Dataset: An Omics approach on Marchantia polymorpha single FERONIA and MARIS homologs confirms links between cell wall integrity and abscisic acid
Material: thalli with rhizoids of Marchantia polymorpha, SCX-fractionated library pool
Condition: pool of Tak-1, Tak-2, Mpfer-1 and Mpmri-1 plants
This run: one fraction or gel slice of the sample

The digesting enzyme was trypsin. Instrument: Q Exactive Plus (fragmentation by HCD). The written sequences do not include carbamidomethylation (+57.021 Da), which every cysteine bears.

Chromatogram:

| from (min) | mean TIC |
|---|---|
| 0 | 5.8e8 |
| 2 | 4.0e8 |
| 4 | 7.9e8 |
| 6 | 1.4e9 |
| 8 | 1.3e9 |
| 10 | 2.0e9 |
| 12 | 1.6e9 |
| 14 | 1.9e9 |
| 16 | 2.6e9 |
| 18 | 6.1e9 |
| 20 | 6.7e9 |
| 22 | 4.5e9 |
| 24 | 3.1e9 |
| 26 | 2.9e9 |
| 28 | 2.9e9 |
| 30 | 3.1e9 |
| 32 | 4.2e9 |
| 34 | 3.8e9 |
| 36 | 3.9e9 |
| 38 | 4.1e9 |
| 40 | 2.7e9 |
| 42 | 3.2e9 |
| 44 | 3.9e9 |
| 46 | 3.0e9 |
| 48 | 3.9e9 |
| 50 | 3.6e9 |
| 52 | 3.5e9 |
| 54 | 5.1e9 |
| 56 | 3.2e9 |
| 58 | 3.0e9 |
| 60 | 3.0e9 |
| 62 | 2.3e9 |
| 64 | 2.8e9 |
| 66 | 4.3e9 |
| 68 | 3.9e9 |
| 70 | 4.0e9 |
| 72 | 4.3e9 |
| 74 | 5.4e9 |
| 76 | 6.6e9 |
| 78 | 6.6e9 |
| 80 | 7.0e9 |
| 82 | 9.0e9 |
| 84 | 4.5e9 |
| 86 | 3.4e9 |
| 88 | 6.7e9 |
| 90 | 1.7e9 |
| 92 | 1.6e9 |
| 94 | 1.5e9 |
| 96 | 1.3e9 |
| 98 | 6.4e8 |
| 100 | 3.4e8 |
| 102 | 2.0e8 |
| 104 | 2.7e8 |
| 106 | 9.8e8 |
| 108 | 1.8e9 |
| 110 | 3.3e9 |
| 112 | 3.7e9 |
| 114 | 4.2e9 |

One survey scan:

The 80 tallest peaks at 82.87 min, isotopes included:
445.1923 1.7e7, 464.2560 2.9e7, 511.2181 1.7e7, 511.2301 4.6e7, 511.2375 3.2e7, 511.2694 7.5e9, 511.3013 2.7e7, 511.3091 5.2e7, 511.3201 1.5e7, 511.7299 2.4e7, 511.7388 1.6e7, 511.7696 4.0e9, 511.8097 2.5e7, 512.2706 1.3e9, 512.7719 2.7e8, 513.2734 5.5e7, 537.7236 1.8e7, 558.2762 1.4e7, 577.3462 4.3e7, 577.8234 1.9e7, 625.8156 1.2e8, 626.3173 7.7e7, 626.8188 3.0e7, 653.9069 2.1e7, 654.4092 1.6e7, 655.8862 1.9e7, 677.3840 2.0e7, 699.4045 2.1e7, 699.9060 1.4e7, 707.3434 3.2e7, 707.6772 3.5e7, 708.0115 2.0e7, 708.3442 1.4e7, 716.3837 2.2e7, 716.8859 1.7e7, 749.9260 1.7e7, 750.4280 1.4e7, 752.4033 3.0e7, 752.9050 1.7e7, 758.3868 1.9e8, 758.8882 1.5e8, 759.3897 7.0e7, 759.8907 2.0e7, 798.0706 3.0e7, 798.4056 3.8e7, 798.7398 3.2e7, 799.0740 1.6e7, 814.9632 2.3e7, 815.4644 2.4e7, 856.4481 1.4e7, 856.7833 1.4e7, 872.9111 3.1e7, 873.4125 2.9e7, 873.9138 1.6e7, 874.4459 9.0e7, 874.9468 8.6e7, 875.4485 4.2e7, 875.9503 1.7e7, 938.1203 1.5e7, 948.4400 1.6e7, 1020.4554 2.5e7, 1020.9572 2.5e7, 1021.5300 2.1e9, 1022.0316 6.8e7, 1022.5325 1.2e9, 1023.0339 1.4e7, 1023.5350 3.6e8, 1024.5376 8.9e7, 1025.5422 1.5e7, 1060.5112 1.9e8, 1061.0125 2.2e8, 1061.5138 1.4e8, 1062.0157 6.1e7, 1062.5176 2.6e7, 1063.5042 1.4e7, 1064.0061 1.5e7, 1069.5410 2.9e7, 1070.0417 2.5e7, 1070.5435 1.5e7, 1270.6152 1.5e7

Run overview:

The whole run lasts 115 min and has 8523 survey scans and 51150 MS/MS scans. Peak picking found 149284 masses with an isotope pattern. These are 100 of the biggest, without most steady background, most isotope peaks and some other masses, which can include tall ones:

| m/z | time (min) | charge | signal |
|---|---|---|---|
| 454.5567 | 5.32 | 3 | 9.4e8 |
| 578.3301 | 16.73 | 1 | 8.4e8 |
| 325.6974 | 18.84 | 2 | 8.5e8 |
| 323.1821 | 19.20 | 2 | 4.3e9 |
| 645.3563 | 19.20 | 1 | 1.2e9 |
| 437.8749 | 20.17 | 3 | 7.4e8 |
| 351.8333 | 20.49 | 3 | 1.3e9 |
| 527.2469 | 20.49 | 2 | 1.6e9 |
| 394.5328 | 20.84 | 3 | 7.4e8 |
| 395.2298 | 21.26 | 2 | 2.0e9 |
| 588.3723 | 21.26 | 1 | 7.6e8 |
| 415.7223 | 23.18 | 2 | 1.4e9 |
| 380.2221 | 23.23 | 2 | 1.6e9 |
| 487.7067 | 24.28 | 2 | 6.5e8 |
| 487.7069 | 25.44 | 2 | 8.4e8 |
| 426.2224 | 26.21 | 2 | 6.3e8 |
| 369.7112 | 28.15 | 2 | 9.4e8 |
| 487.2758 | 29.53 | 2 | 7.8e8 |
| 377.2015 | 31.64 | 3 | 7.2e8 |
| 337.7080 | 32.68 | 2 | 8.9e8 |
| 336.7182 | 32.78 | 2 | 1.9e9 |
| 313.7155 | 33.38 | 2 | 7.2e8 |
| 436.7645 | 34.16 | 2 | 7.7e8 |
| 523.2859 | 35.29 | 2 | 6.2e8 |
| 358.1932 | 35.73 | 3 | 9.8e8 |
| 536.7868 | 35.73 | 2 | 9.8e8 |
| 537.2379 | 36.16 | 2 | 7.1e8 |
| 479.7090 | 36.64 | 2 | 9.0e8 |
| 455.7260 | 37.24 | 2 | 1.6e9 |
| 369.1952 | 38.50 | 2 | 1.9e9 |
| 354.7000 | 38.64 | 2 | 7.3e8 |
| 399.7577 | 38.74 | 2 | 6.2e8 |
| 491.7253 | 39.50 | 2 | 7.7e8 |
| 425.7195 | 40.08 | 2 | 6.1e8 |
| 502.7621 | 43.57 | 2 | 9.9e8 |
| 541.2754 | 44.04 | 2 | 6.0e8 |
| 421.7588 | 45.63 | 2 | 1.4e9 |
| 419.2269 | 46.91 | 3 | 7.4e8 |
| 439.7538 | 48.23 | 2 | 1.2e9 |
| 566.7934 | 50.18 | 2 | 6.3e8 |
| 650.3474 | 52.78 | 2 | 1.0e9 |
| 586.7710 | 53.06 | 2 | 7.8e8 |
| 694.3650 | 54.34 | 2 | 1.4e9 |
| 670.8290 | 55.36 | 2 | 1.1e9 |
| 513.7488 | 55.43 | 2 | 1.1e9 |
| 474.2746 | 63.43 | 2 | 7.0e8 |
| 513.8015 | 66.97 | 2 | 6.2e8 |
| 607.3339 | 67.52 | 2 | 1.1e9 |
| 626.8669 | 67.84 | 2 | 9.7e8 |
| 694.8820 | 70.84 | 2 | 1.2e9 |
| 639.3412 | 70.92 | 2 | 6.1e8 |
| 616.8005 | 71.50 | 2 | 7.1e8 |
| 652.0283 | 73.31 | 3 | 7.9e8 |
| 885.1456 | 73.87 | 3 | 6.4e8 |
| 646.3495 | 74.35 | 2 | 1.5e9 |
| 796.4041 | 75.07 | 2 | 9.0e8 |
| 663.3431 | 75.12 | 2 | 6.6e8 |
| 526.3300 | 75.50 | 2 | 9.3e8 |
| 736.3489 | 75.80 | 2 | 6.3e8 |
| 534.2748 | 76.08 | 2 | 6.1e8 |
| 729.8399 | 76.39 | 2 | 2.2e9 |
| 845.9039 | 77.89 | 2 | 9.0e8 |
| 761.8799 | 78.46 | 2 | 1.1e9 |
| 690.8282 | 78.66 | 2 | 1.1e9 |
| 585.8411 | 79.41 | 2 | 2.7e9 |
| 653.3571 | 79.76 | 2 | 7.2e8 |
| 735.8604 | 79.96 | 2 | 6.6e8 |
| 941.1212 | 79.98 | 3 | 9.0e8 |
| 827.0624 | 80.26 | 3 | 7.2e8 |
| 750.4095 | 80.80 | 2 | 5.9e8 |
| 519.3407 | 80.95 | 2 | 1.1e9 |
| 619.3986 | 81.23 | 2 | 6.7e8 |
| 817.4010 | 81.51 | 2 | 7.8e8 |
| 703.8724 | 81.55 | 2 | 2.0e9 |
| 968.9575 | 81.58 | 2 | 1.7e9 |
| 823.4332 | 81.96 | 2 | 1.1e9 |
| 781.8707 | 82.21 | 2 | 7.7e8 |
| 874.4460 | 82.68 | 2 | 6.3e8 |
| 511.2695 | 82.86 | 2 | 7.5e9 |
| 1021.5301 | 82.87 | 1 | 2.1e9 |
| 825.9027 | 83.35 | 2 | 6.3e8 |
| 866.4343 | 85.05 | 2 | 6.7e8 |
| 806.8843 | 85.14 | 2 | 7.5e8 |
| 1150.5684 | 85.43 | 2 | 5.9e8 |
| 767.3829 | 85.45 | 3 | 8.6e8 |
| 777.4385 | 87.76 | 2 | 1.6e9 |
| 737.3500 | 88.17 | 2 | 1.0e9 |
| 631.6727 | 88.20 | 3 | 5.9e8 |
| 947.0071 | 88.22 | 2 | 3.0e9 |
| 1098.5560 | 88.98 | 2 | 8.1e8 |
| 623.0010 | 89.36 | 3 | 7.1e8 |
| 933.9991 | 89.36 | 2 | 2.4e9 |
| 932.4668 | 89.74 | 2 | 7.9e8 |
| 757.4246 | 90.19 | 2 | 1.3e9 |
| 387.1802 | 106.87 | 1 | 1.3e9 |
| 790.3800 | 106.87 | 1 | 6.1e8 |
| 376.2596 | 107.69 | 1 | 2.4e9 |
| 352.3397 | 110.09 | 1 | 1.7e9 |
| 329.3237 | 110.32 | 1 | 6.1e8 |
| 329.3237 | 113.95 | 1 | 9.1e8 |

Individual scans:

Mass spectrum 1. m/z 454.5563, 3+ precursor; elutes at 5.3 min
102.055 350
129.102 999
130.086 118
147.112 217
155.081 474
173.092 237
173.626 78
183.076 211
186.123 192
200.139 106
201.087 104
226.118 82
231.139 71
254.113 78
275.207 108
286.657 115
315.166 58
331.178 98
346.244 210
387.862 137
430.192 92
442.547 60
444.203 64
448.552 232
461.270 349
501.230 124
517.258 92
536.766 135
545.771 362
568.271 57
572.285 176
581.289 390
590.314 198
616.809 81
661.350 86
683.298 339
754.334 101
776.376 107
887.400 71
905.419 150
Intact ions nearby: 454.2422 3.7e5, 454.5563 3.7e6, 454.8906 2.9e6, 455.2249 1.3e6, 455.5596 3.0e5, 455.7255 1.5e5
Labelled peaks: 147.112 y1+ +K, 275.207 y2+ +K, 346.244 y3+ +A, 173.626 y3++, 461.270 y4+ +D, 231.139 y4++, 590.314 y5+ +E, 661.350 y6+ +A, 331.178 y6++, 776.376 y7+ +D, 905.419 y8+ +E, 517.258 y9++ +K, 545.771 y10++ +G, 581.289 y11++ +A, 387.862 y11+++, 616.809 y12++ +A, 201.087 b2+ +EA, 129.102 y1-H2O+, 130.086 y1-NH3+, 286.657 y5-H2O++, 444.203 y8-H2O++, 536.766 y10-H2O++, 572.285 y11-H2O++, 183.076 b2-H2O+, 254.113 b3-H2O+, 568.271 b6-H2O+, 683.298 b7-H2O+, 754.334 b8-H2O+, 102.055 a1+, 173.092 a2+, 448.552 prec-H2O+++, 186.123 GK internal, 200.139 AK internal, 315.166 GKE internal, 430.192 GKED internal
Sequence: EAAGKEDAEDAKK (99%)
Protein: Ribosomal protein L7/L12 C-terminal domain-containing protein (AXG93_1217s1330, A0A176VU76)

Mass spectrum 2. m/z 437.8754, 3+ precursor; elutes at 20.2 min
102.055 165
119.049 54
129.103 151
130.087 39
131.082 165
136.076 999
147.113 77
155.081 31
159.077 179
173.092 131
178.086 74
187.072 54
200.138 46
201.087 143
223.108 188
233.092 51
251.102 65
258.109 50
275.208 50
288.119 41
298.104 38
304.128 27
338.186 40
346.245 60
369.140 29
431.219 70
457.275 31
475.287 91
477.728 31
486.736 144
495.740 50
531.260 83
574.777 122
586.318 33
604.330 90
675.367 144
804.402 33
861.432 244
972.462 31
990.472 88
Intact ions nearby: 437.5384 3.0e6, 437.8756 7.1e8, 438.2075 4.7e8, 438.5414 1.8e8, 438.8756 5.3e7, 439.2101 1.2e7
Labelled peaks: 147.113 y1+ +K, 275.208 y2+ +K, 346.245 y3+ +A, 475.287 y4+ +E, 604.330 y5+ +E, 675.367 y6+ +A, 338.186 y6++, 804.402 y7+ +E, 861.432 y8+ +G, 431.219 y8++, 990.472 y9+ +E, 495.740 y9++, 531.260 y10++ +A, 574.777 y11++ +S, 251.102 b2+ +YS, 129.103 y1-H2O+, 130.087 y1-NH3+, 457.275 y4-H2O+, 586.318 y5-H2O+, 972.462 y9-H2O+, 486.736 y9-H2O++, 233.092 b2-H2O+, 304.128 b3-H2O+, 223.108 a2+, 131.082 SA-CO internal, 159.077 SA internal, 173.092 AE-CO internal, 187.072 EG internal, 200.138 AK internal, 201.087 AE internal, 258.109 AEG internal, 288.119 SAE internal, 102.055 imm E, 136.076 imm Y
Sequence: YSAEGEAEEAKK (99%)
Protein: Fructose-bisphosphate aldolase (AXG93_4542s1060, A0A176W271)

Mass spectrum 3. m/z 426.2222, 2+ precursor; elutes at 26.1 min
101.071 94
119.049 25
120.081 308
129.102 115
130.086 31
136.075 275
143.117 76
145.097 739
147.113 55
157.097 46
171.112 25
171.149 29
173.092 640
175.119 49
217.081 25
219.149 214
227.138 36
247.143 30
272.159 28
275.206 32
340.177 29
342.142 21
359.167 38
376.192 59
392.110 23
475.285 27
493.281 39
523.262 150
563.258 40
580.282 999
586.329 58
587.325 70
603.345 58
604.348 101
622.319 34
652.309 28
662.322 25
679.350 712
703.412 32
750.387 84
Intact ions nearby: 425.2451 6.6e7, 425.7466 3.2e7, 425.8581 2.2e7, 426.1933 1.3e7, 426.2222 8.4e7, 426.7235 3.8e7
Labelled peaks: 175.119 y1+ +R, 376.192 y3+ +NS, 523.262 y4+ +F, 580.282 y5+ +G, 679.350 y6+ +V, 340.177 y6++, 750.387 y7+ +A, 173.092 b2+ +TA, 272.159 b3+ +V, 359.167 y3-NH3+, 563.258 y5-NH3+, 662.322 y6-NH3+, 145.097 a2+, 129.102 VG-CO internal, 143.117 AV-CO internal, 157.097 VG internal, 171.112 AV internal, 120.081 imm F
Sequence: TAVGFNSR (99%)
Protein: Photosystem I reaction center subunit II, chloroplastic (AXG93_3017s1420, A0A176WIF1)

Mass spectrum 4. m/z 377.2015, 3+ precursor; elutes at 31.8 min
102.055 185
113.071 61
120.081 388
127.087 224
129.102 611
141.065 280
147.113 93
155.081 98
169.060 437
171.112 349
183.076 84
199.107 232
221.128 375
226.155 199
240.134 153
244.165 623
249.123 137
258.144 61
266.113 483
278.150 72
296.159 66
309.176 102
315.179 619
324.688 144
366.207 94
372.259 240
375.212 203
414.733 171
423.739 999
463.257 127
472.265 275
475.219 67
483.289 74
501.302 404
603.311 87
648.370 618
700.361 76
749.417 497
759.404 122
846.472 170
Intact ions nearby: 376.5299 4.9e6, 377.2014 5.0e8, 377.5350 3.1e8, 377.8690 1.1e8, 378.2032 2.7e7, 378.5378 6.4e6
Labelled peaks: 147.113 y1+ +K, 244.165 y2+ +P, 372.259 y3+ +K, 501.302 y4+ +E, 648.370 y5+ +F, 324.688 y5++, 749.417 y6+ +T, 375.212 y6++, 846.472 y7+ +P, 423.739 y7++, 472.265 y8++ +P, 315.179 y8+++, 129.102 y1-H2O+, 226.155 y2-H2O+, 483.289 y4-H2O+, 366.207 y6-H2O++, 414.733 y7-H2O++, 463.257 y8-H2O++, 169.060 b2-H2O+, 266.113 b3-H2O+, 102.055 a1+, 127.087 GP-CO internal, 155.081 GP internal, 171.112 PT-CO internal, 199.107 PT internal, 221.128 TF-CO internal, 240.134 EK-H2O internal, 249.123 TF internal, 258.144 EK internal, 278.150 PPT-H2O internal, 296.159 PPT internal, 475.219 PTFE internal, 603.311 PTFEK internal, 700.361 PPTFEK internal, 120.081 imm F
Sequence: EGPPTFEKPK (99%)
Protein: Ribulose bisphosphate carboxylase/oxygenase activase, chloroplastic (AXG93_3242s1460, A0A176WIP6)

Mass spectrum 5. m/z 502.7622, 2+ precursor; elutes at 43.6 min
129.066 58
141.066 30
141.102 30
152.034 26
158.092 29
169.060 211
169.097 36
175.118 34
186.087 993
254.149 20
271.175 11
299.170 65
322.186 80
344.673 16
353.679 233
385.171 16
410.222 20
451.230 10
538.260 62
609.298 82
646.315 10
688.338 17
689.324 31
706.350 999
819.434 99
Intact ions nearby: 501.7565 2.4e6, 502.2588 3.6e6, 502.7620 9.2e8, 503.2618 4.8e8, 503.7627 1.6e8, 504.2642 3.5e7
Labelled peaks: 175.118 y1+ +R, 322.186 y2+ +F, 451.230 y3+ +E, 538.260 y4+ +S, 609.298 y5+ +A, 706.350 y6+ +P, 353.679 y6++, 819.434 y7+ +I, 410.222 y7++, 186.087 b2+ +GQ, 299.170 b3+ +I, 688.338 y6-H2O+, 689.324 y6-NH3+, 344.673 y6-H2O++, 169.060 b2-NH3+, 158.092 a2+, 271.175 a3+, 141.102 PA-CO internal, 169.097 PA internal, 385.171 PASE internal
Sequence: GQIPASEFR (99%)
Protein: ATP synthase subunit alpha, chloroplastic (atpA, P06283)

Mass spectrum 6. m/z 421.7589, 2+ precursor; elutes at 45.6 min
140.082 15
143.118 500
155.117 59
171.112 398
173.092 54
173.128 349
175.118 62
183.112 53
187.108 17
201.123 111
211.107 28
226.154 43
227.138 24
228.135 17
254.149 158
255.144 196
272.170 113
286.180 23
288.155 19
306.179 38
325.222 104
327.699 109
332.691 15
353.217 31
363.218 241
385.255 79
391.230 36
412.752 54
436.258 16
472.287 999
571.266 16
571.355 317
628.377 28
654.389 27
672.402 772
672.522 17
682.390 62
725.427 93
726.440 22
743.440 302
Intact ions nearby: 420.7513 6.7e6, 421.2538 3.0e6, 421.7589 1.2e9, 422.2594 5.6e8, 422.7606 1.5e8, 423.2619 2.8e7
Labelled peaks: 175.118 y1+ +R, 272.170 y2+ +P, 385.255 y3+ +L, 472.287 y4+ +S, 286.180 y5++ +V, 672.402 y6+ +T, 743.440 y7+ +A, 171.112 b2+ +VA, 255.144 y2-NH3+, 228.135 y4-NH3++, 654.389 y6-H2O+, 327.699 y6-H2O++, 725.427 y7-H2O+, 363.218 y7-H2O++, 254.149 b3-H2O+, 353.217 b4-H2O+, 143.118 a2+, 412.752 prec-H2O++, 173.092 AT internal, 173.128 TV-CO internal, 183.112 TV-H2O internal, 187.108 VS internal, 201.123 TV internal, 288.155 TVS internal
Sequence: VATVSLPR (99%)
Protein: Trypsin (P00761, Sus scrofa), a common contaminant

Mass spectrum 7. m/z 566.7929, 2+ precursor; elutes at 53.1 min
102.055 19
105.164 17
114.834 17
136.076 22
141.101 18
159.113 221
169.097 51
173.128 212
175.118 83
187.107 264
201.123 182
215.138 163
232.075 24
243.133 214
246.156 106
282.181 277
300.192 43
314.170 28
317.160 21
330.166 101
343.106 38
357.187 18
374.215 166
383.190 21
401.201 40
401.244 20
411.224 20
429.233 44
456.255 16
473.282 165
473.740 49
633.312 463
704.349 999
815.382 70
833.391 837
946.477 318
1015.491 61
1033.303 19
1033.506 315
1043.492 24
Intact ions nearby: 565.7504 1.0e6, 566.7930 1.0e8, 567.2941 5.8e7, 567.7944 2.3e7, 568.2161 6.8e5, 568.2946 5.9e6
Labelled peaks: 175.118 y1+ +R, 246.156 y2+ +A, 374.215 y3+ +Q, 473.282 y4+ +V, 633.312 y5+ +C, 317.160 y5++, 704.349 y6+ +A, 833.391 y7+ +E, 946.477 y8+ +L, 473.740 y8++, 1033.506 y9+ +S, 187.107 b2+ +VS, 300.192 b3+ +L, 429.233 b4+ +E, 357.187 y3-NH3+, 456.255 y4-NH3+, 815.382 y7-H2O+, 1015.491 y9-H2O+, 169.097 b2-H2O+, 282.181 b3-H2O+, 411.224 b4-H2O+, 159.113 a2+, 173.128 SL-CO internal, 201.123 SL internal, 215.138 LE-CO internal, 232.075 AC internal, 243.133 LE internal, 314.170 LEA internal, 330.166 SLE internal, 401.201 SLEA internal, 102.055 imm E
Sequence: VSLEACVQAR (99%)
Protein: Ribulose bisphosphate carboxylase large chain (rbcL, P06292)

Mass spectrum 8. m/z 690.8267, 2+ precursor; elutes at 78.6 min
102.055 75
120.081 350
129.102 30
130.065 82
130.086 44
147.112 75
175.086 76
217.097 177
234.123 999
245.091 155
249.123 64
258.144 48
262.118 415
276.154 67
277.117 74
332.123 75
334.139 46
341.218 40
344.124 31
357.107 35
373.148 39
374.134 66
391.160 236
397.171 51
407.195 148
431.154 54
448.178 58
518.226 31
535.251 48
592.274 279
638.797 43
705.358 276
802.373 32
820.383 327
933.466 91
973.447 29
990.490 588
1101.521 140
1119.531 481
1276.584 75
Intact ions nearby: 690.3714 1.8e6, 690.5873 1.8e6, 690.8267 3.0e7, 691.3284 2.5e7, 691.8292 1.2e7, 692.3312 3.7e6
Labelled peaks: 147.112 y1+ +K, 276.154 y2+ +E, 407.195 y3+ +M, 535.251 y4+ +Q, 592.274 y5+ +G, 705.358 y6+ +L, 820.383 y7+ +D, 933.466 y8+ +L, 990.490 y9+ +G, 1119.531 y10+ +E, 262.118 b2+ +NF, 391.160 b3+ +E, 448.178 b4+ +G, 129.102 y1-H2O+, 130.086 y1-NH3+, 258.144 y2-H2O+, 518.226 y4-NH3+, 802.373 y7-H2O+, 1101.521 y10-H2O+, 245.091 b2-NH3+, 373.148 b3-H2O+, 374.134 b3-NH3+, 431.154 b4-NH3+, 234.123 a2+, 249.123 FE-CO internal, 277.117 FE internal, 334.139 FEG internal, 102.055 imm E, 120.081 imm F
Sequence: NFEGLDLGQMEK (99%)
Protein: (S)-2-hydroxy-acid oxidase (Mp_1g01210, A0AAF6AK88)

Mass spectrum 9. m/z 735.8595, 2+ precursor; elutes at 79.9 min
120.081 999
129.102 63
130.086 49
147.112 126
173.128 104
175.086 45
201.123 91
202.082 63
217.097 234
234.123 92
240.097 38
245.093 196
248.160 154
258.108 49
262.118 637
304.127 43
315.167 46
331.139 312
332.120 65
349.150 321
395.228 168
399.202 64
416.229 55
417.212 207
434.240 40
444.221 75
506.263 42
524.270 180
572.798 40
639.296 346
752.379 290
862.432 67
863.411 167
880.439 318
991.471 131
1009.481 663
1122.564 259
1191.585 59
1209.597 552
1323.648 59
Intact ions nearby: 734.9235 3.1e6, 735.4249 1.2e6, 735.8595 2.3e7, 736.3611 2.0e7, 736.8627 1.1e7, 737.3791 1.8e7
Labelled peaks: 147.112 y1+ +K, 248.160 y2+ +T, 395.228 y3+ +F, 524.270 y4+ +E, 639.296 y5+ +D, 752.379 y6+ +I, 880.439 y7+ +Q, 1009.481 y8+ +E, 1122.564 y9+ +L, 1209.597 y10+ +S, 1323.648 y11+ +N, 262.118 b2+ +FN, 349.150 b3+ +S, 129.102 y1-H2O+, 130.086 y1-NH3+, 506.263 y4-H2O+, 862.432 y7-H2O+, 863.411 y7-NH3+, 991.471 y8-H2O+, 1191.585 y10-H2O+, 245.093 b2-NH3+, 331.139 b3-H2O+, 332.120 b3-NH3+, 444.221 b4-H2O+, 234.123 a2+, 173.128 SL-CO internal, 201.123 SL internal, 202.082 NS internal, 240.097 EQ-H2O internal, 258.108 EQ internal, 315.167 NSL internal, 120.081 imm F
Sequence: FNSLEQIDEFTK (99%)
Protein: Cytochrome b559 subunit alpha (psbE, P06851)

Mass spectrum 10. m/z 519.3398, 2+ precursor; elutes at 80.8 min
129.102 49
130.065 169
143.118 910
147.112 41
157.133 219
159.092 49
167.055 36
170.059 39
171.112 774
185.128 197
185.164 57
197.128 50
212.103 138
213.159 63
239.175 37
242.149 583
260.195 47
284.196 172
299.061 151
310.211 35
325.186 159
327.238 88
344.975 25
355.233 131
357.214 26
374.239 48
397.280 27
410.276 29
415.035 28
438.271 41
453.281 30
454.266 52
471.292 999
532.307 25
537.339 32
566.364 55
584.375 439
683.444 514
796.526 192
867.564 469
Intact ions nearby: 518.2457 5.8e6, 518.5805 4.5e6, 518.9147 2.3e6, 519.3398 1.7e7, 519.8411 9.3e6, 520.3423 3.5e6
Labelled peaks: 147.112 y1+ +K, 260.195 y2+ +L, 374.239 y3+ +N, 471.292 y4+ +P, 584.375 y5+ +L, 683.444 y6+ +V, 796.526 y7+ +L, 867.564 y8+ +A, 171.112 b2+ +AV, 242.149 b3+ +A, 355.233 b4+ +L, 129.102 y1-H2O+, 357.214 y3-NH3+, 453.281 y4-H2O+, 454.266 y4-NH3+, 143.118 a2+, 327.238 a4+, 157.133 AL-CO internal, 185.128 AL internal, 185.164 LV-CO internal, 212.103 PN internal, 213.159 LV internal, 284.196 VAL internal, 310.211 VLP internal, 325.186 LPN internal, 397.280 ALVL internal, 438.271 LPNL internal
Sequence: AVALVLPNLK (99%)
Protein: Glyceraldehyde-3-phosphate dehydrogenase (AXG93_4577s1050, A0A176W4W7)

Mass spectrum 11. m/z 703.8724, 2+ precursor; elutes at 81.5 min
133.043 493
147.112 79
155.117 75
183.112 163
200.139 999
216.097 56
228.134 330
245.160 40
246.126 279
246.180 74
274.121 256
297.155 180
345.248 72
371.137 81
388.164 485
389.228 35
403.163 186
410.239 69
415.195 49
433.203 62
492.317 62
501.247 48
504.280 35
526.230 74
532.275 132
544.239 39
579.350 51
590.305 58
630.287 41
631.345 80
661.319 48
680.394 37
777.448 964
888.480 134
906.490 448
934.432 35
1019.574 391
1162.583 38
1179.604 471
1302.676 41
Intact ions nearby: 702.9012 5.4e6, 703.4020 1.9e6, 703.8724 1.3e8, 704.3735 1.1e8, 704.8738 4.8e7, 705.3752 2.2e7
Labelled peaks: 147.112 y1+ +K, 246.180 y2+ +V, 345.248 y3+ +V, 492.317 y4+ +F, 579.350 y5+ +S, 680.394 y6+ +T, 777.448 y7+ +P, 389.228 y7++, 906.490 y8+ +E, 1019.574 y9+ +L, 1179.604 y10+ +C, 590.305 y10++, 228.134 b2+ +NL, 388.164 b3+ +C, 501.247 b4+ +L, 630.287 b5+ +E, 888.480 y8-H2O+, 1162.583 y10-NH3+, 371.137 b3-NH3+, 200.139 a2+, 246.126 LC-CO internal, 274.121 LC internal, 403.163 CLE internal, 532.275 PTSFV internal, 631.345 PTSFVV internal, 133.043 imm C(cam)
Sequence: NLCLEPTSFVVK (99%)
Protein: 33 kDa subunit of oxygen evolving system of photosystem II (AXG93_4295s1910, A0A176WD99)

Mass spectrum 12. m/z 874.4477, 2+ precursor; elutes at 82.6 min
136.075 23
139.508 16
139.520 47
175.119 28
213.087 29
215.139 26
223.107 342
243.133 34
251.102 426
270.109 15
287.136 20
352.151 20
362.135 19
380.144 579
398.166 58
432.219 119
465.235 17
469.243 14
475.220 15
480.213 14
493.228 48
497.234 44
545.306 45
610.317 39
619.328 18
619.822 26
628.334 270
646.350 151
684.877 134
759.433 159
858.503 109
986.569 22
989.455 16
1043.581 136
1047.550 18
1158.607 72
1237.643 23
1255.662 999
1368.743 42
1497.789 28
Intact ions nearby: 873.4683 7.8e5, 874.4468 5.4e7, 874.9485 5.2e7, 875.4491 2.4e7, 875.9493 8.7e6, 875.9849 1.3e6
Labelled peaks: 175.119 y1+ +R, 432.219 y4+ +GAE, 545.306 y5+ +I, 646.350 y6+ +T, 759.433 y7+ +I, 858.503 y8+ +V, 986.569 y9+ +Q, 1043.581 y10+ +G, 1158.607 y11+ +D, 1255.662 y12+ +P, 628.334 y12++, 1368.743 y13+ +L, 684.877 y13++, 1497.789 y14+ +E, 251.102 b2+ +SY, 380.144 b3+ +E, 493.228 b4+ +L, 989.455 b9+, 287.136 y2-NH3+, 1237.643 y12-H2O+, 619.328 y12-H2O++, 619.822 y12-NH3++, 362.135 b3-H2O+, 475.220 b4-H2O+, 223.107 a2+, 352.151 a3+, 465.235 a4+, 213.087 PD internal, 215.139 IT internal, 243.133 EL internal, 270.109 PDG internal, 398.166 PDGQ internal, 497.234 PDGQV internal, 610.317 PDGQVI internal, 136.075 imm Y
Sequence: SYELPDGQVITIGAER (99%)
Protein: Actin (AXG93_763s1220, A0A176WPP5)

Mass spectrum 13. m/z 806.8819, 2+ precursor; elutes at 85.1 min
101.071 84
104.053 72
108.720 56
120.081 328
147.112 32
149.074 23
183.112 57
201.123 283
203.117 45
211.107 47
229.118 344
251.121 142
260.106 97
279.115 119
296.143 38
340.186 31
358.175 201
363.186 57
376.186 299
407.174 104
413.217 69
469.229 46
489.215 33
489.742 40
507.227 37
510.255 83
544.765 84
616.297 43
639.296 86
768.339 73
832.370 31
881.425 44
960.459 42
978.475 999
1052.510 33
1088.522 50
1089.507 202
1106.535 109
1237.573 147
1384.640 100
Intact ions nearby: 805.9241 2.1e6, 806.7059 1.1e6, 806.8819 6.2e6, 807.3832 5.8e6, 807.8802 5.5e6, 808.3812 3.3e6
Labelled peaks: 147.112 y1+ +K, 363.186 y3+ +SE, 510.255 y4+ +F, 639.296 y5+ +E, 768.339 y6+ +E, 881.425 y7+ +L, 978.475 y8+ +P, 489.742 y8++, 1106.535 y9+ +Q, 1237.573 y10+ +M, 1384.640 y11+ +F, 229.118 b2+ +EV, 376.186 b3+ +F, 507.227 b4+ +M, 960.459 y8-H2O+, 1088.522 y9-H2O+, 1089.507 y9-NH3+, 544.765 y9-H2O++, 211.107 b2-H2O+, 358.175 b3-H2O+, 489.215 b4-H2O+, 201.123 a2+, 251.121 FM-CO internal, 260.106 MQ internal, 279.115 FM internal, 340.186 PLE internal, 407.174 FMQ internal, 469.229 PLEE internal, 616.297 PLEEF internal, 101.071 imm Q, 104.053 imm M, 120.081 imm F
Sequence: EVFMQPLEEFSEK (99%)
Protein: Ricin B lectin domain-containing protein (AXG93_4079s1000, A0A176VUP4)

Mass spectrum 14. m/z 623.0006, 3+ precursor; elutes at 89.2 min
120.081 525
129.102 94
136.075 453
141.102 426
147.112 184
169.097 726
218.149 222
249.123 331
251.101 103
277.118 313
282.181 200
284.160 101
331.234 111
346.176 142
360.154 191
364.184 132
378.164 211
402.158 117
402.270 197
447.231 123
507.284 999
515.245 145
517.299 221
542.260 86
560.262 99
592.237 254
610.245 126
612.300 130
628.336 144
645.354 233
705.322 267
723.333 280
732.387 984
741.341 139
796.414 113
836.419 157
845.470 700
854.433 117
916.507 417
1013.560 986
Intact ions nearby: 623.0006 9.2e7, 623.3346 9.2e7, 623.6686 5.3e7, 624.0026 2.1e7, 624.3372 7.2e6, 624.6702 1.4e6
Labelled peaks: 147.112 y1+ +K, 218.149 y2+ +A, 331.234 y3+ +L, 402.270 y4+ +A, 517.299 y5+ +D, 645.354 y6+ +Q, 732.387 y7+ +S, 845.470 y8+ +L, 916.507 y9+ +A, 1013.560 y10+ +P, 507.284 y10++, 277.118 b2+ +FE, 378.164 b3+ +T, 741.341 b6+ +LSY, 854.433 b7+ +L, 129.102 y1-H2O+, 360.154 b3-H2O+, 723.333 b6-H2O+, 836.419 b7-H2O+, 249.123 a2+, 141.102 PA-CO internal, 169.097 PA internal, 251.101 SY internal, 282.181 LPA internal, 346.176 LSY-H2O internal, 364.184 LSY internal, 402.158 SQDA internal, 612.300 PALSQD internal, 120.081 imm F, 136.075 imm Y
Sequence: FETLSYLPALSQDALAK (99%)
Protein: Ribulose bisphosphate carboxylase small subunit domain-containing protein (Mp_4g06040, A0AAF6B6U5)

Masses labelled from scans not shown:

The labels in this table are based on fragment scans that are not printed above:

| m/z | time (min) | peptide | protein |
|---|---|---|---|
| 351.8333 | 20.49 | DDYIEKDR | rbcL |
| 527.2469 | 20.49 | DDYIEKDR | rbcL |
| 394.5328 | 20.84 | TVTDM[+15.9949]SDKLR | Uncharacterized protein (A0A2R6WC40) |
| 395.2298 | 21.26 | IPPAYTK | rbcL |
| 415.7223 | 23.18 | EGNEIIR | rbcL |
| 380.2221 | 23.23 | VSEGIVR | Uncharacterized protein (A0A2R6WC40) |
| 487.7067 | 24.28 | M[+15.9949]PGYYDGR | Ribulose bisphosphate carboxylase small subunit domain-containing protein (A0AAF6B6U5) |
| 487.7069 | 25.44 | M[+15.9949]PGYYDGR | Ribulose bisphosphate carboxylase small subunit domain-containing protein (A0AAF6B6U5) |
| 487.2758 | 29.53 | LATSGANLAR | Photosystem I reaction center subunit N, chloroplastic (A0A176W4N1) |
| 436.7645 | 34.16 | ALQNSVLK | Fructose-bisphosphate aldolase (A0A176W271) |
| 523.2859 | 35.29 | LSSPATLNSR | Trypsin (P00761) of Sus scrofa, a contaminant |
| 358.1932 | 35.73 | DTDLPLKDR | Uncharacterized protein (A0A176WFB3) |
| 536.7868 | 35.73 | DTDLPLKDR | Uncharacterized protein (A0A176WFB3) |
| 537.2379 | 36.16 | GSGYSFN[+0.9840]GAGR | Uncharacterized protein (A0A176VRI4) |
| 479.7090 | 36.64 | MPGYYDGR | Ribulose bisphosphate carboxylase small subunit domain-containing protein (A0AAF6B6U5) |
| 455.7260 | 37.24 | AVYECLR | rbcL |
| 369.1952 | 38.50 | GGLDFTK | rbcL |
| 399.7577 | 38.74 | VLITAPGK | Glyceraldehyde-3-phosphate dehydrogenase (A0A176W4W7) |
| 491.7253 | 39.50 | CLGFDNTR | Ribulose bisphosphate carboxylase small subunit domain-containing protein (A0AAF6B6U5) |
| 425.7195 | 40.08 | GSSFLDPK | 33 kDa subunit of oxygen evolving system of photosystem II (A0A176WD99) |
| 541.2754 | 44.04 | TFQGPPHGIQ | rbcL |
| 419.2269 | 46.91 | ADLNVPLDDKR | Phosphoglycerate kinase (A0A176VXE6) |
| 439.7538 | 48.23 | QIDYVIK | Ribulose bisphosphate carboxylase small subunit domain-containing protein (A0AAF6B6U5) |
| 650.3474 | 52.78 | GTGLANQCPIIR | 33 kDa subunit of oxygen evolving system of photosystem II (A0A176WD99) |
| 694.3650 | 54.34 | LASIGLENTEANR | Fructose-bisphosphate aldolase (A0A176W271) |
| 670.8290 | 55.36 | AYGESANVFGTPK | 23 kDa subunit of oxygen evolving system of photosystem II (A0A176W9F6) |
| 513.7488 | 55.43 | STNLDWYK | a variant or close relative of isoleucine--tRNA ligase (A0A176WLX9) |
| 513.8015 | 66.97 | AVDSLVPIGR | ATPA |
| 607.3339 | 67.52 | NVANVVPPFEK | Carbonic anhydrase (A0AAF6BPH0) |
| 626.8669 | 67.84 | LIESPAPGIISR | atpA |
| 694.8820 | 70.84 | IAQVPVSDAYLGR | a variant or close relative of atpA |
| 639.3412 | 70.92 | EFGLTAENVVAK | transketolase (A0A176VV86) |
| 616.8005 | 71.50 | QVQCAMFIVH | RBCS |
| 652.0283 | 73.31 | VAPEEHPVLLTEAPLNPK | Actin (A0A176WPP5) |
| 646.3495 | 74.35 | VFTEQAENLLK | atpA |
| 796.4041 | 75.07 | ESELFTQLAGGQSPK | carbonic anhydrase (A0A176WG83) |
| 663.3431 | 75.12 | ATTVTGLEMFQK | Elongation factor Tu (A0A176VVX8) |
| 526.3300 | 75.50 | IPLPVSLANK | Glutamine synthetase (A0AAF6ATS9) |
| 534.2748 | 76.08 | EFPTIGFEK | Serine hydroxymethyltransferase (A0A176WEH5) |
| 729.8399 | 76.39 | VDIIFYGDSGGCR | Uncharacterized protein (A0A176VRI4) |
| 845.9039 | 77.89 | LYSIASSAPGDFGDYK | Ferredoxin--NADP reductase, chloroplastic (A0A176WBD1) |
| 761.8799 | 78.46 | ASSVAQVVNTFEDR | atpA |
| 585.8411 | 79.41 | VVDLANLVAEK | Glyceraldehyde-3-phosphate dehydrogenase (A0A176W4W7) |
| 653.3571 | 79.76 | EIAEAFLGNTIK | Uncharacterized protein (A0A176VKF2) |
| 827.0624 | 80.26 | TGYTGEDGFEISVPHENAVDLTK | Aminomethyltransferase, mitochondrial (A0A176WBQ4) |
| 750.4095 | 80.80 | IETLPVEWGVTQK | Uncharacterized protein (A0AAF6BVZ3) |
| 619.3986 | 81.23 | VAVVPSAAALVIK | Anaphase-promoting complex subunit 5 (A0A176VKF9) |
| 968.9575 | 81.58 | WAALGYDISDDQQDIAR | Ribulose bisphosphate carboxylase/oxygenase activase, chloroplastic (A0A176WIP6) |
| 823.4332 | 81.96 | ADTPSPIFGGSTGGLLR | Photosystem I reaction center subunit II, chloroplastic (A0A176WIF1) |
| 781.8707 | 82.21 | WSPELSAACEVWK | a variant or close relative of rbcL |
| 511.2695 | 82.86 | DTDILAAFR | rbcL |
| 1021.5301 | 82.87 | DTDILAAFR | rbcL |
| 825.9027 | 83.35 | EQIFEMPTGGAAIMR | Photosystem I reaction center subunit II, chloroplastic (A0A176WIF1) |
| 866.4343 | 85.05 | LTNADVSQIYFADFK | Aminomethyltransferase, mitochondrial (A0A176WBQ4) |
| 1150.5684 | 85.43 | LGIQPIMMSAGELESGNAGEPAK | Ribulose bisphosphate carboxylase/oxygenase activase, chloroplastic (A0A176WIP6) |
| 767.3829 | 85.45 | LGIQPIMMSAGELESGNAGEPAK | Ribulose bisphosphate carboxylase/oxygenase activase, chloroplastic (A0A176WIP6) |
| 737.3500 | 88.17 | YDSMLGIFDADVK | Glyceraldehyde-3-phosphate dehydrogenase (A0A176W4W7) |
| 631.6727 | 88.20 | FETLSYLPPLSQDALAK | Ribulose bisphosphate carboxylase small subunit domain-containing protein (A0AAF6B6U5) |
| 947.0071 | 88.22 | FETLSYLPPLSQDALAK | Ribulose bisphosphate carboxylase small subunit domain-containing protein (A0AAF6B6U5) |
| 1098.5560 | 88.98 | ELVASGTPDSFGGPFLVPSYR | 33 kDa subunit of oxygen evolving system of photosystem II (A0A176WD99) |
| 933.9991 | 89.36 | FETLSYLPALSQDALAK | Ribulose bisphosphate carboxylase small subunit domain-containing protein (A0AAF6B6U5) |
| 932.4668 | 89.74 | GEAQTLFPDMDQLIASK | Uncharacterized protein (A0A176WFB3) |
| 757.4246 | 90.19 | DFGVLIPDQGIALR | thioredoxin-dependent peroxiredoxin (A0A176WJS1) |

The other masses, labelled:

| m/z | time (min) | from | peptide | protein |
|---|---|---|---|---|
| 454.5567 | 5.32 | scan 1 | EAAGKEDAEDAKK | Ribosomal protein L7/L12 C-terminal domain-containing protein (A0A176VU76) |
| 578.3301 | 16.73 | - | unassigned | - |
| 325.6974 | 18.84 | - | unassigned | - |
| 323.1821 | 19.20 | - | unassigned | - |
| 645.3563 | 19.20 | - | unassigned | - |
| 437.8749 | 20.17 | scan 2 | YSAEGEAEEAKK | Fructose-bisphosphate aldolase (A0A176W271) |
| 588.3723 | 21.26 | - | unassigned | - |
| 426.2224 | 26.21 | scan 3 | TAVGFNSR | Photosystem I reaction center subunit II, chloroplastic (A0A176WIF1) |
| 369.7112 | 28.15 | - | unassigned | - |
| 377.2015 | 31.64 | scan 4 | EGPPTFEKPK | Ribulose bisphosphate carboxylase/oxygenase activase, chloroplastic (A0A176WIP6) |
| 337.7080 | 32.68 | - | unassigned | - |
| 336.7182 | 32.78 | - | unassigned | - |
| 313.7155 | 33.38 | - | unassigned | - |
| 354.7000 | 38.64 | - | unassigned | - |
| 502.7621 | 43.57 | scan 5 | GQIPASEFR | atpA |
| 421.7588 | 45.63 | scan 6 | VATVSLPR | Trypsin (P00761) of Sus scrofa, a contaminant |
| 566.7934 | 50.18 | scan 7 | VSLEACVQAR | rbcL |
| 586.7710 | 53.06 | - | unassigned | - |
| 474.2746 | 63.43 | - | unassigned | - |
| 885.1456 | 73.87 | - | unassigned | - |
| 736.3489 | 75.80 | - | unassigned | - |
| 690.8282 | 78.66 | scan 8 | NFEGLDLGQMEK | (S)-2-hydroxy-acid oxidase (A0AAF6AK88) |
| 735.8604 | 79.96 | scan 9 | FNSLEQIDEFTK | psbE |
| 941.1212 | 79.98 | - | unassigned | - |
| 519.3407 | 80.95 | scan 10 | AVALVLPNLK | Glyceraldehyde-3-phosphate dehydrogenase (A0A176W4W7) |
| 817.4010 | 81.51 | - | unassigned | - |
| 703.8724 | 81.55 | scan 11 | NLCLEPTSFVVK | 33 kDa subunit of oxygen evolving system of photosystem II (A0A176WD99) |
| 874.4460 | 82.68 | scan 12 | SYELPDGQVITIGAER | Actin (A0A176WPP5) |
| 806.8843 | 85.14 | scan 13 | EVFMQPLEEFSEK | Ricin B lectin domain-containing protein (A0A176VUP4) |
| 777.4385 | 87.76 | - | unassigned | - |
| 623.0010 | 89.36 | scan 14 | FETLSYLPALSQDALAK | Ribulose bisphosphate carboxylase small subunit domain-containing protein (A0AAF6B6U5) |
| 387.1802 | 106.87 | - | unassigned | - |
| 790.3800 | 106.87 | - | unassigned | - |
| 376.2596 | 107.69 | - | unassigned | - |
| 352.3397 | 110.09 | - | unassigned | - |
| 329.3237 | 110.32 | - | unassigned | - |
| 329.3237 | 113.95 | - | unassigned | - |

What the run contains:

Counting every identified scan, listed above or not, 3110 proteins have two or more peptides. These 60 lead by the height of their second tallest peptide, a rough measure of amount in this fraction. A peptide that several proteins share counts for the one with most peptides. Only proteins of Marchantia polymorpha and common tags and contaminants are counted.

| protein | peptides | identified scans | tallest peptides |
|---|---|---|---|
| Ribulose bisphosphate carboxylase small subunit domain-containing protein (Mp_4g06040, A0AAF6B6U5) | 26 | 126 | 3.0e9 2.4e9 1.2e9 |
| Ribulose bisphosphate carboxylase large chain (rbcL, P06292) | 60 | 353 | 7.5e9 2.0e9 1.9e9 |
| ATP synthase subunit alpha, chloroplastic (atpA, P06283) | 18 | 55 | 1.5e9 1.2e9 1.1e9 |
| isoleucine--tRNA ligase (AXG93_4689s1280, A0A176WLX9) | 46 | 70 | 1.3e9 1.1e9 6.9e8 |
| Glyceraldehyde-3-phosphate dehydrogenase (AXG93_4577s1050, A0A176W4W7) | 19 | 60 | 2.7e9 1.1e9 1.0e9 |
| 33 kDa subunit of oxygen evolving system of photosystem II (AXG93_4295s1910, A0A176WD99) | 21 | 85 | 2.0e9 1.0e9 8.1e8 |
| Ribulose bisphosphate carboxylase/oxygenase activase, chloroplastic (AXG93_3242s1460, A0A176WIP6) | 40 | 139 | 1.7e9 8.6e8 7.2e8 |
| Uncharacterized protein (AXG93_2294s1090, A0A176WFB3) | 10 | 32 | 9.8e8 7.9e8 5.2e8 |
| Fructose-bisphosphate aldolase (AXG93_4542s1060, A0A176W271) | 30 | 69 | 1.4e9 7.7e8 7.4e8 |
| Uncharacterized protein (MARPO_0112s0050, A0A2R6WC40) | 25 | 62 | 1.6e9 7.4e8 8.1e7 |
| Uncharacterized protein (AXG93_3506s1130, A0A176VKF2) | 43 | 119 | 8.8e8 7.2e8 5.5e8 |
| Uncharacterized protein (AXG93_2193s1040, A0A176VRI4) | 11 | 45 | 2.2e9 7.1e8 3.2e8 |
| Aminomethyltransferase, mitochondrial (AXG93_1474s1190, A0A176WBQ4) | 16 | 48 | 7.2e8 6.7e8 4.5e8 |
| Actin (AXG93_763s1220, A0A176WPP5) | 29 | 54 | 7.9e8 6.4e8 6.3e8 |
| Photosystem I reaction center subunit II, chloroplastic (AXG93_3017s1420, A0A176WIF1) | 11 | 39 | 1.1e9 6.3e8 6.3e8 |
| ATP synthase subunit alpha, mitochondrial (ATPA, P26854) | 31 | 57 | 1.1e9 6.2e8 4.9e8 |
| Trypsin (P00761, Sus scrofa), a common contaminant | 7 | 12 | 1.4e9 6.2e8 1.7e7 |
| transketolase (AXG93_3340s1130, A0A176VV86) | 23 | 60 | 6.1e8 5.6e8 5.1e8 |
| Glyceraldehyde-3-phosphate dehydrogenase (AXG93_812s1060, A0A176VZ06) | 12 | 21 | 5.6e8 5.3e8 2.7e8 |
| Carbonic anhydrase (Mp_6g07320, A0AAF6BPH0) | 17 | 61 | 1.1e9 4.7e8 3.7e8 |
| 23 kDa subunit of oxygen evolving system of photosystem II (AXG93_509s1060, A0A176W9F6) | 19 | 137 | 1.1e9 4.6e8 3.1e8 |
| Glycine cleavage system P protein (AXG93_1062s1130, A0A176W5Y8) | 29 | 54 | 5.4e8 4.6e8 2.8e8 |
| thioredoxin-dependent peroxiredoxin (AXG93_3822s1160, A0A176WJS1) | 11 | 21 | 1.3e9 4.6e8 3.1e8 |
| RuBisCO large subunit-binding protein subunit beta, chloroplastic (AXG93_3040s1370, A0A176VZV5) | 19 | 44 | 5.7e8 4.4e8 4.3e8 |
| Serine hydroxymethyltransferase (AXG93_3384s1220, A0A176WEH5) | 19 | 32 | 6.1e8 4.2e8 3.7e8 |
| Phosphoglycerate kinase (AXG93_1543s1030, A0A176VXE6) | 22 | 102 | 7.4e8 4.0e8 2.2e8 |
| Elongation factor Tu (AXG93_1052s1180, A0A176VVX8) | 20 | 45 | 6.6e8 3.9e8 3.6e8 |
| ATP synthase subunit beta (AXG93_1502s1050, A0A176WFE7) | 17 | 39 | 5.1e8 3.9e8 2.2e8 |
| Ferredoxin--NADP reductase, chloroplastic (AXG93_3612s1120, A0A176WBD1) | 20 | 59 | 9.0e8 3.8e8 3.2e8 |
| RNA helicase (AXG93_3661s1020, A0A176VKJ8) | 16 | 44 | 4.5e8 3.7e8 1.1e8 |
| peroxidase (AXG93_1847s1510, A0A176VIS0) | 14 | 26 | 5.1e8 3.7e8 2.6e8 |
| Glutamine synthetase (Mp_1g24330, A0AAF6ATS9) | 13 | 27 | 9.3e8 3.5e8 1.8e8 |
| F-ATPase gamma subunit (Mp_5g19870, A0AAF6BK76) | 14 | 40 | 4.5e8 3.4e8 1.9e8 |
| Uncharacterized protein (Mp_3g19350, A0AAF6B2I9) | 29 | 38 | 3.8e8 3.4e8 1.1e8 |
| Fructose-bisphosphate aldolase (MARPO_0031s0128, A0A2R6X7T8) | 15 | 28 | 3.9e8 3.4e8 2.3e8 |
| Ricin B lectin domain-containing protein (AXG93_4079s1000, A0A176VUP4) | 16 | 43 | 7.5e8 3.3e8 2.5e8 |
| Adenosylhomocysteinase (AXG93_4360s1170, A0A176W2L4) | 14 | 33 | 4.4e8 3.3e8 2.8e8 |
| Amine oxidase domain-containing protein (AXG93_1988s1270, A0A176VX22) | 14 | 40 | 5.6e8 3.2e8 2.0e8 |
| RuBisCO large subunit-binding protein subunit alpha, chloroplastic (AXG93_509s1240, A0A176WBB0) | 21 | 49 | 3.3e8 3.1e8 2.6e8 |
| TCTP domain-containing protein (MARPO_0025s0074, A0A2R6XB87) | 8 | 16 | 5.0e8 3.1e8 2.0e8 |
| Phosphoribulokinase (AXG93_4225s1160, A0A176WTE0) | 13 | 31 | 4.0e8 3.0e8 1.9e8 |
| Uncharacterized protein (AXG93_1409s1230, A0A176WKT2) | 39 | 78 | 4.0e8 2.9e8 2.6e8 |
| Malate dehydrogenase (AXG93_3384s1160, A0A176WH29) | 19 | 34 | 5.8e8 2.9e8 2.1e8 |
| ATP synthase subunit beta, chloroplastic (atpB, P06284) | 27 | 102 | 4.0e8 2.7e8 2.7e8 |
| Translation elongation factor EF1B beta/delta subunit guanine nucleotide exchange domain-containing protein (MARPO_0064s0033, A0A2R6WR75) | 10 | 24 | 4.4e8 2.7e8 2.4e8 |
| (S)-2-hydroxy-acid oxidase (Mp_1g01210, A0AAF6AK88) | 19 | 63 | 1.1e9 2.6e8 2.1e8 |
| Tr-type G domain-containing protein (AXG93_1040s1360, A0A176VGF7) | 29 | 58 | 2.8e8 2.6e8 1.8e8 |
| phosphopyruvate hydratase (AXG93_1783s1050, A0A176VF03) | 17 | 51 | 2.7e8 2.6e8 1.6e8 |
| S-adenosylmethionine synthase (MARPO_0657s0001, A0A2R6VYI4) | 15 | 33 | 2.6e8 2.6e8 1.2e8 |
| Ribosomal protein L7/L12 C-terminal domain-containing protein (AXG93_1217s1330, A0A176VU76) | 9 | 15 | 9.4e8 2.6e8 2.3e8 |
| Catalase (AXG93_3415s1390, A0A176WER9) | 13 | 32 | 3.7e8 2.5e8 1.2e8 |
| Ketol-acid reductoisomerase, chloroplastic (Mp_1g12950, A0AAF6APK1) | 13 | 23 | 4.1e8 2.5e8 1.4e8 |
| Aminotransferase class I/classII large domain-containing protein (AXG93_4689s1670, A0A176WKI5) | 17 | 54 | 4.4e8 2.4e8 9.1e7 |
| ATP synthase delta chain, chloroplastic (AXG93_1356s1050, A0A176WST2) | 11 | 20 | 2.9e8 2.4e8 1.0e8 |
| glycerate dehydrogenase (AXG93_3384s1960, A0A176WGK2) | 11 | 22 | 2.3e8 2.3e8 1.9e8 |
| V-type proton ATPase catalytic subunit A (AXG93_3506s1250, A0A176VMB8) | 22 | 42 | 2.6e8 2.2e8 1.7e8 |
| Vacuolar proton pump subunit B (Mp_5g10970, A0AAF6BH44) | 19 | 36 | 2.4e8 2.2e8 1.7e8 |
| NAD-dependent epimerase/dehydratase domain-containing protein (AXG93_3822s1230, A0A176WJZ0) | 15 | 33 | 2.5e8 2.2e8 1.6e8 |
| nucleoside-diphosphate kinase (Mp_1g14450, A0AAF6AQ45) | 7 | 16 | 2.3e8 2.2e8 1.5e8 |
| carbonic anhydrase (AXG93_1865s1160, A0A176WG83) | 11 | 40 | 9.0e8 2.1e8 5.0e7 |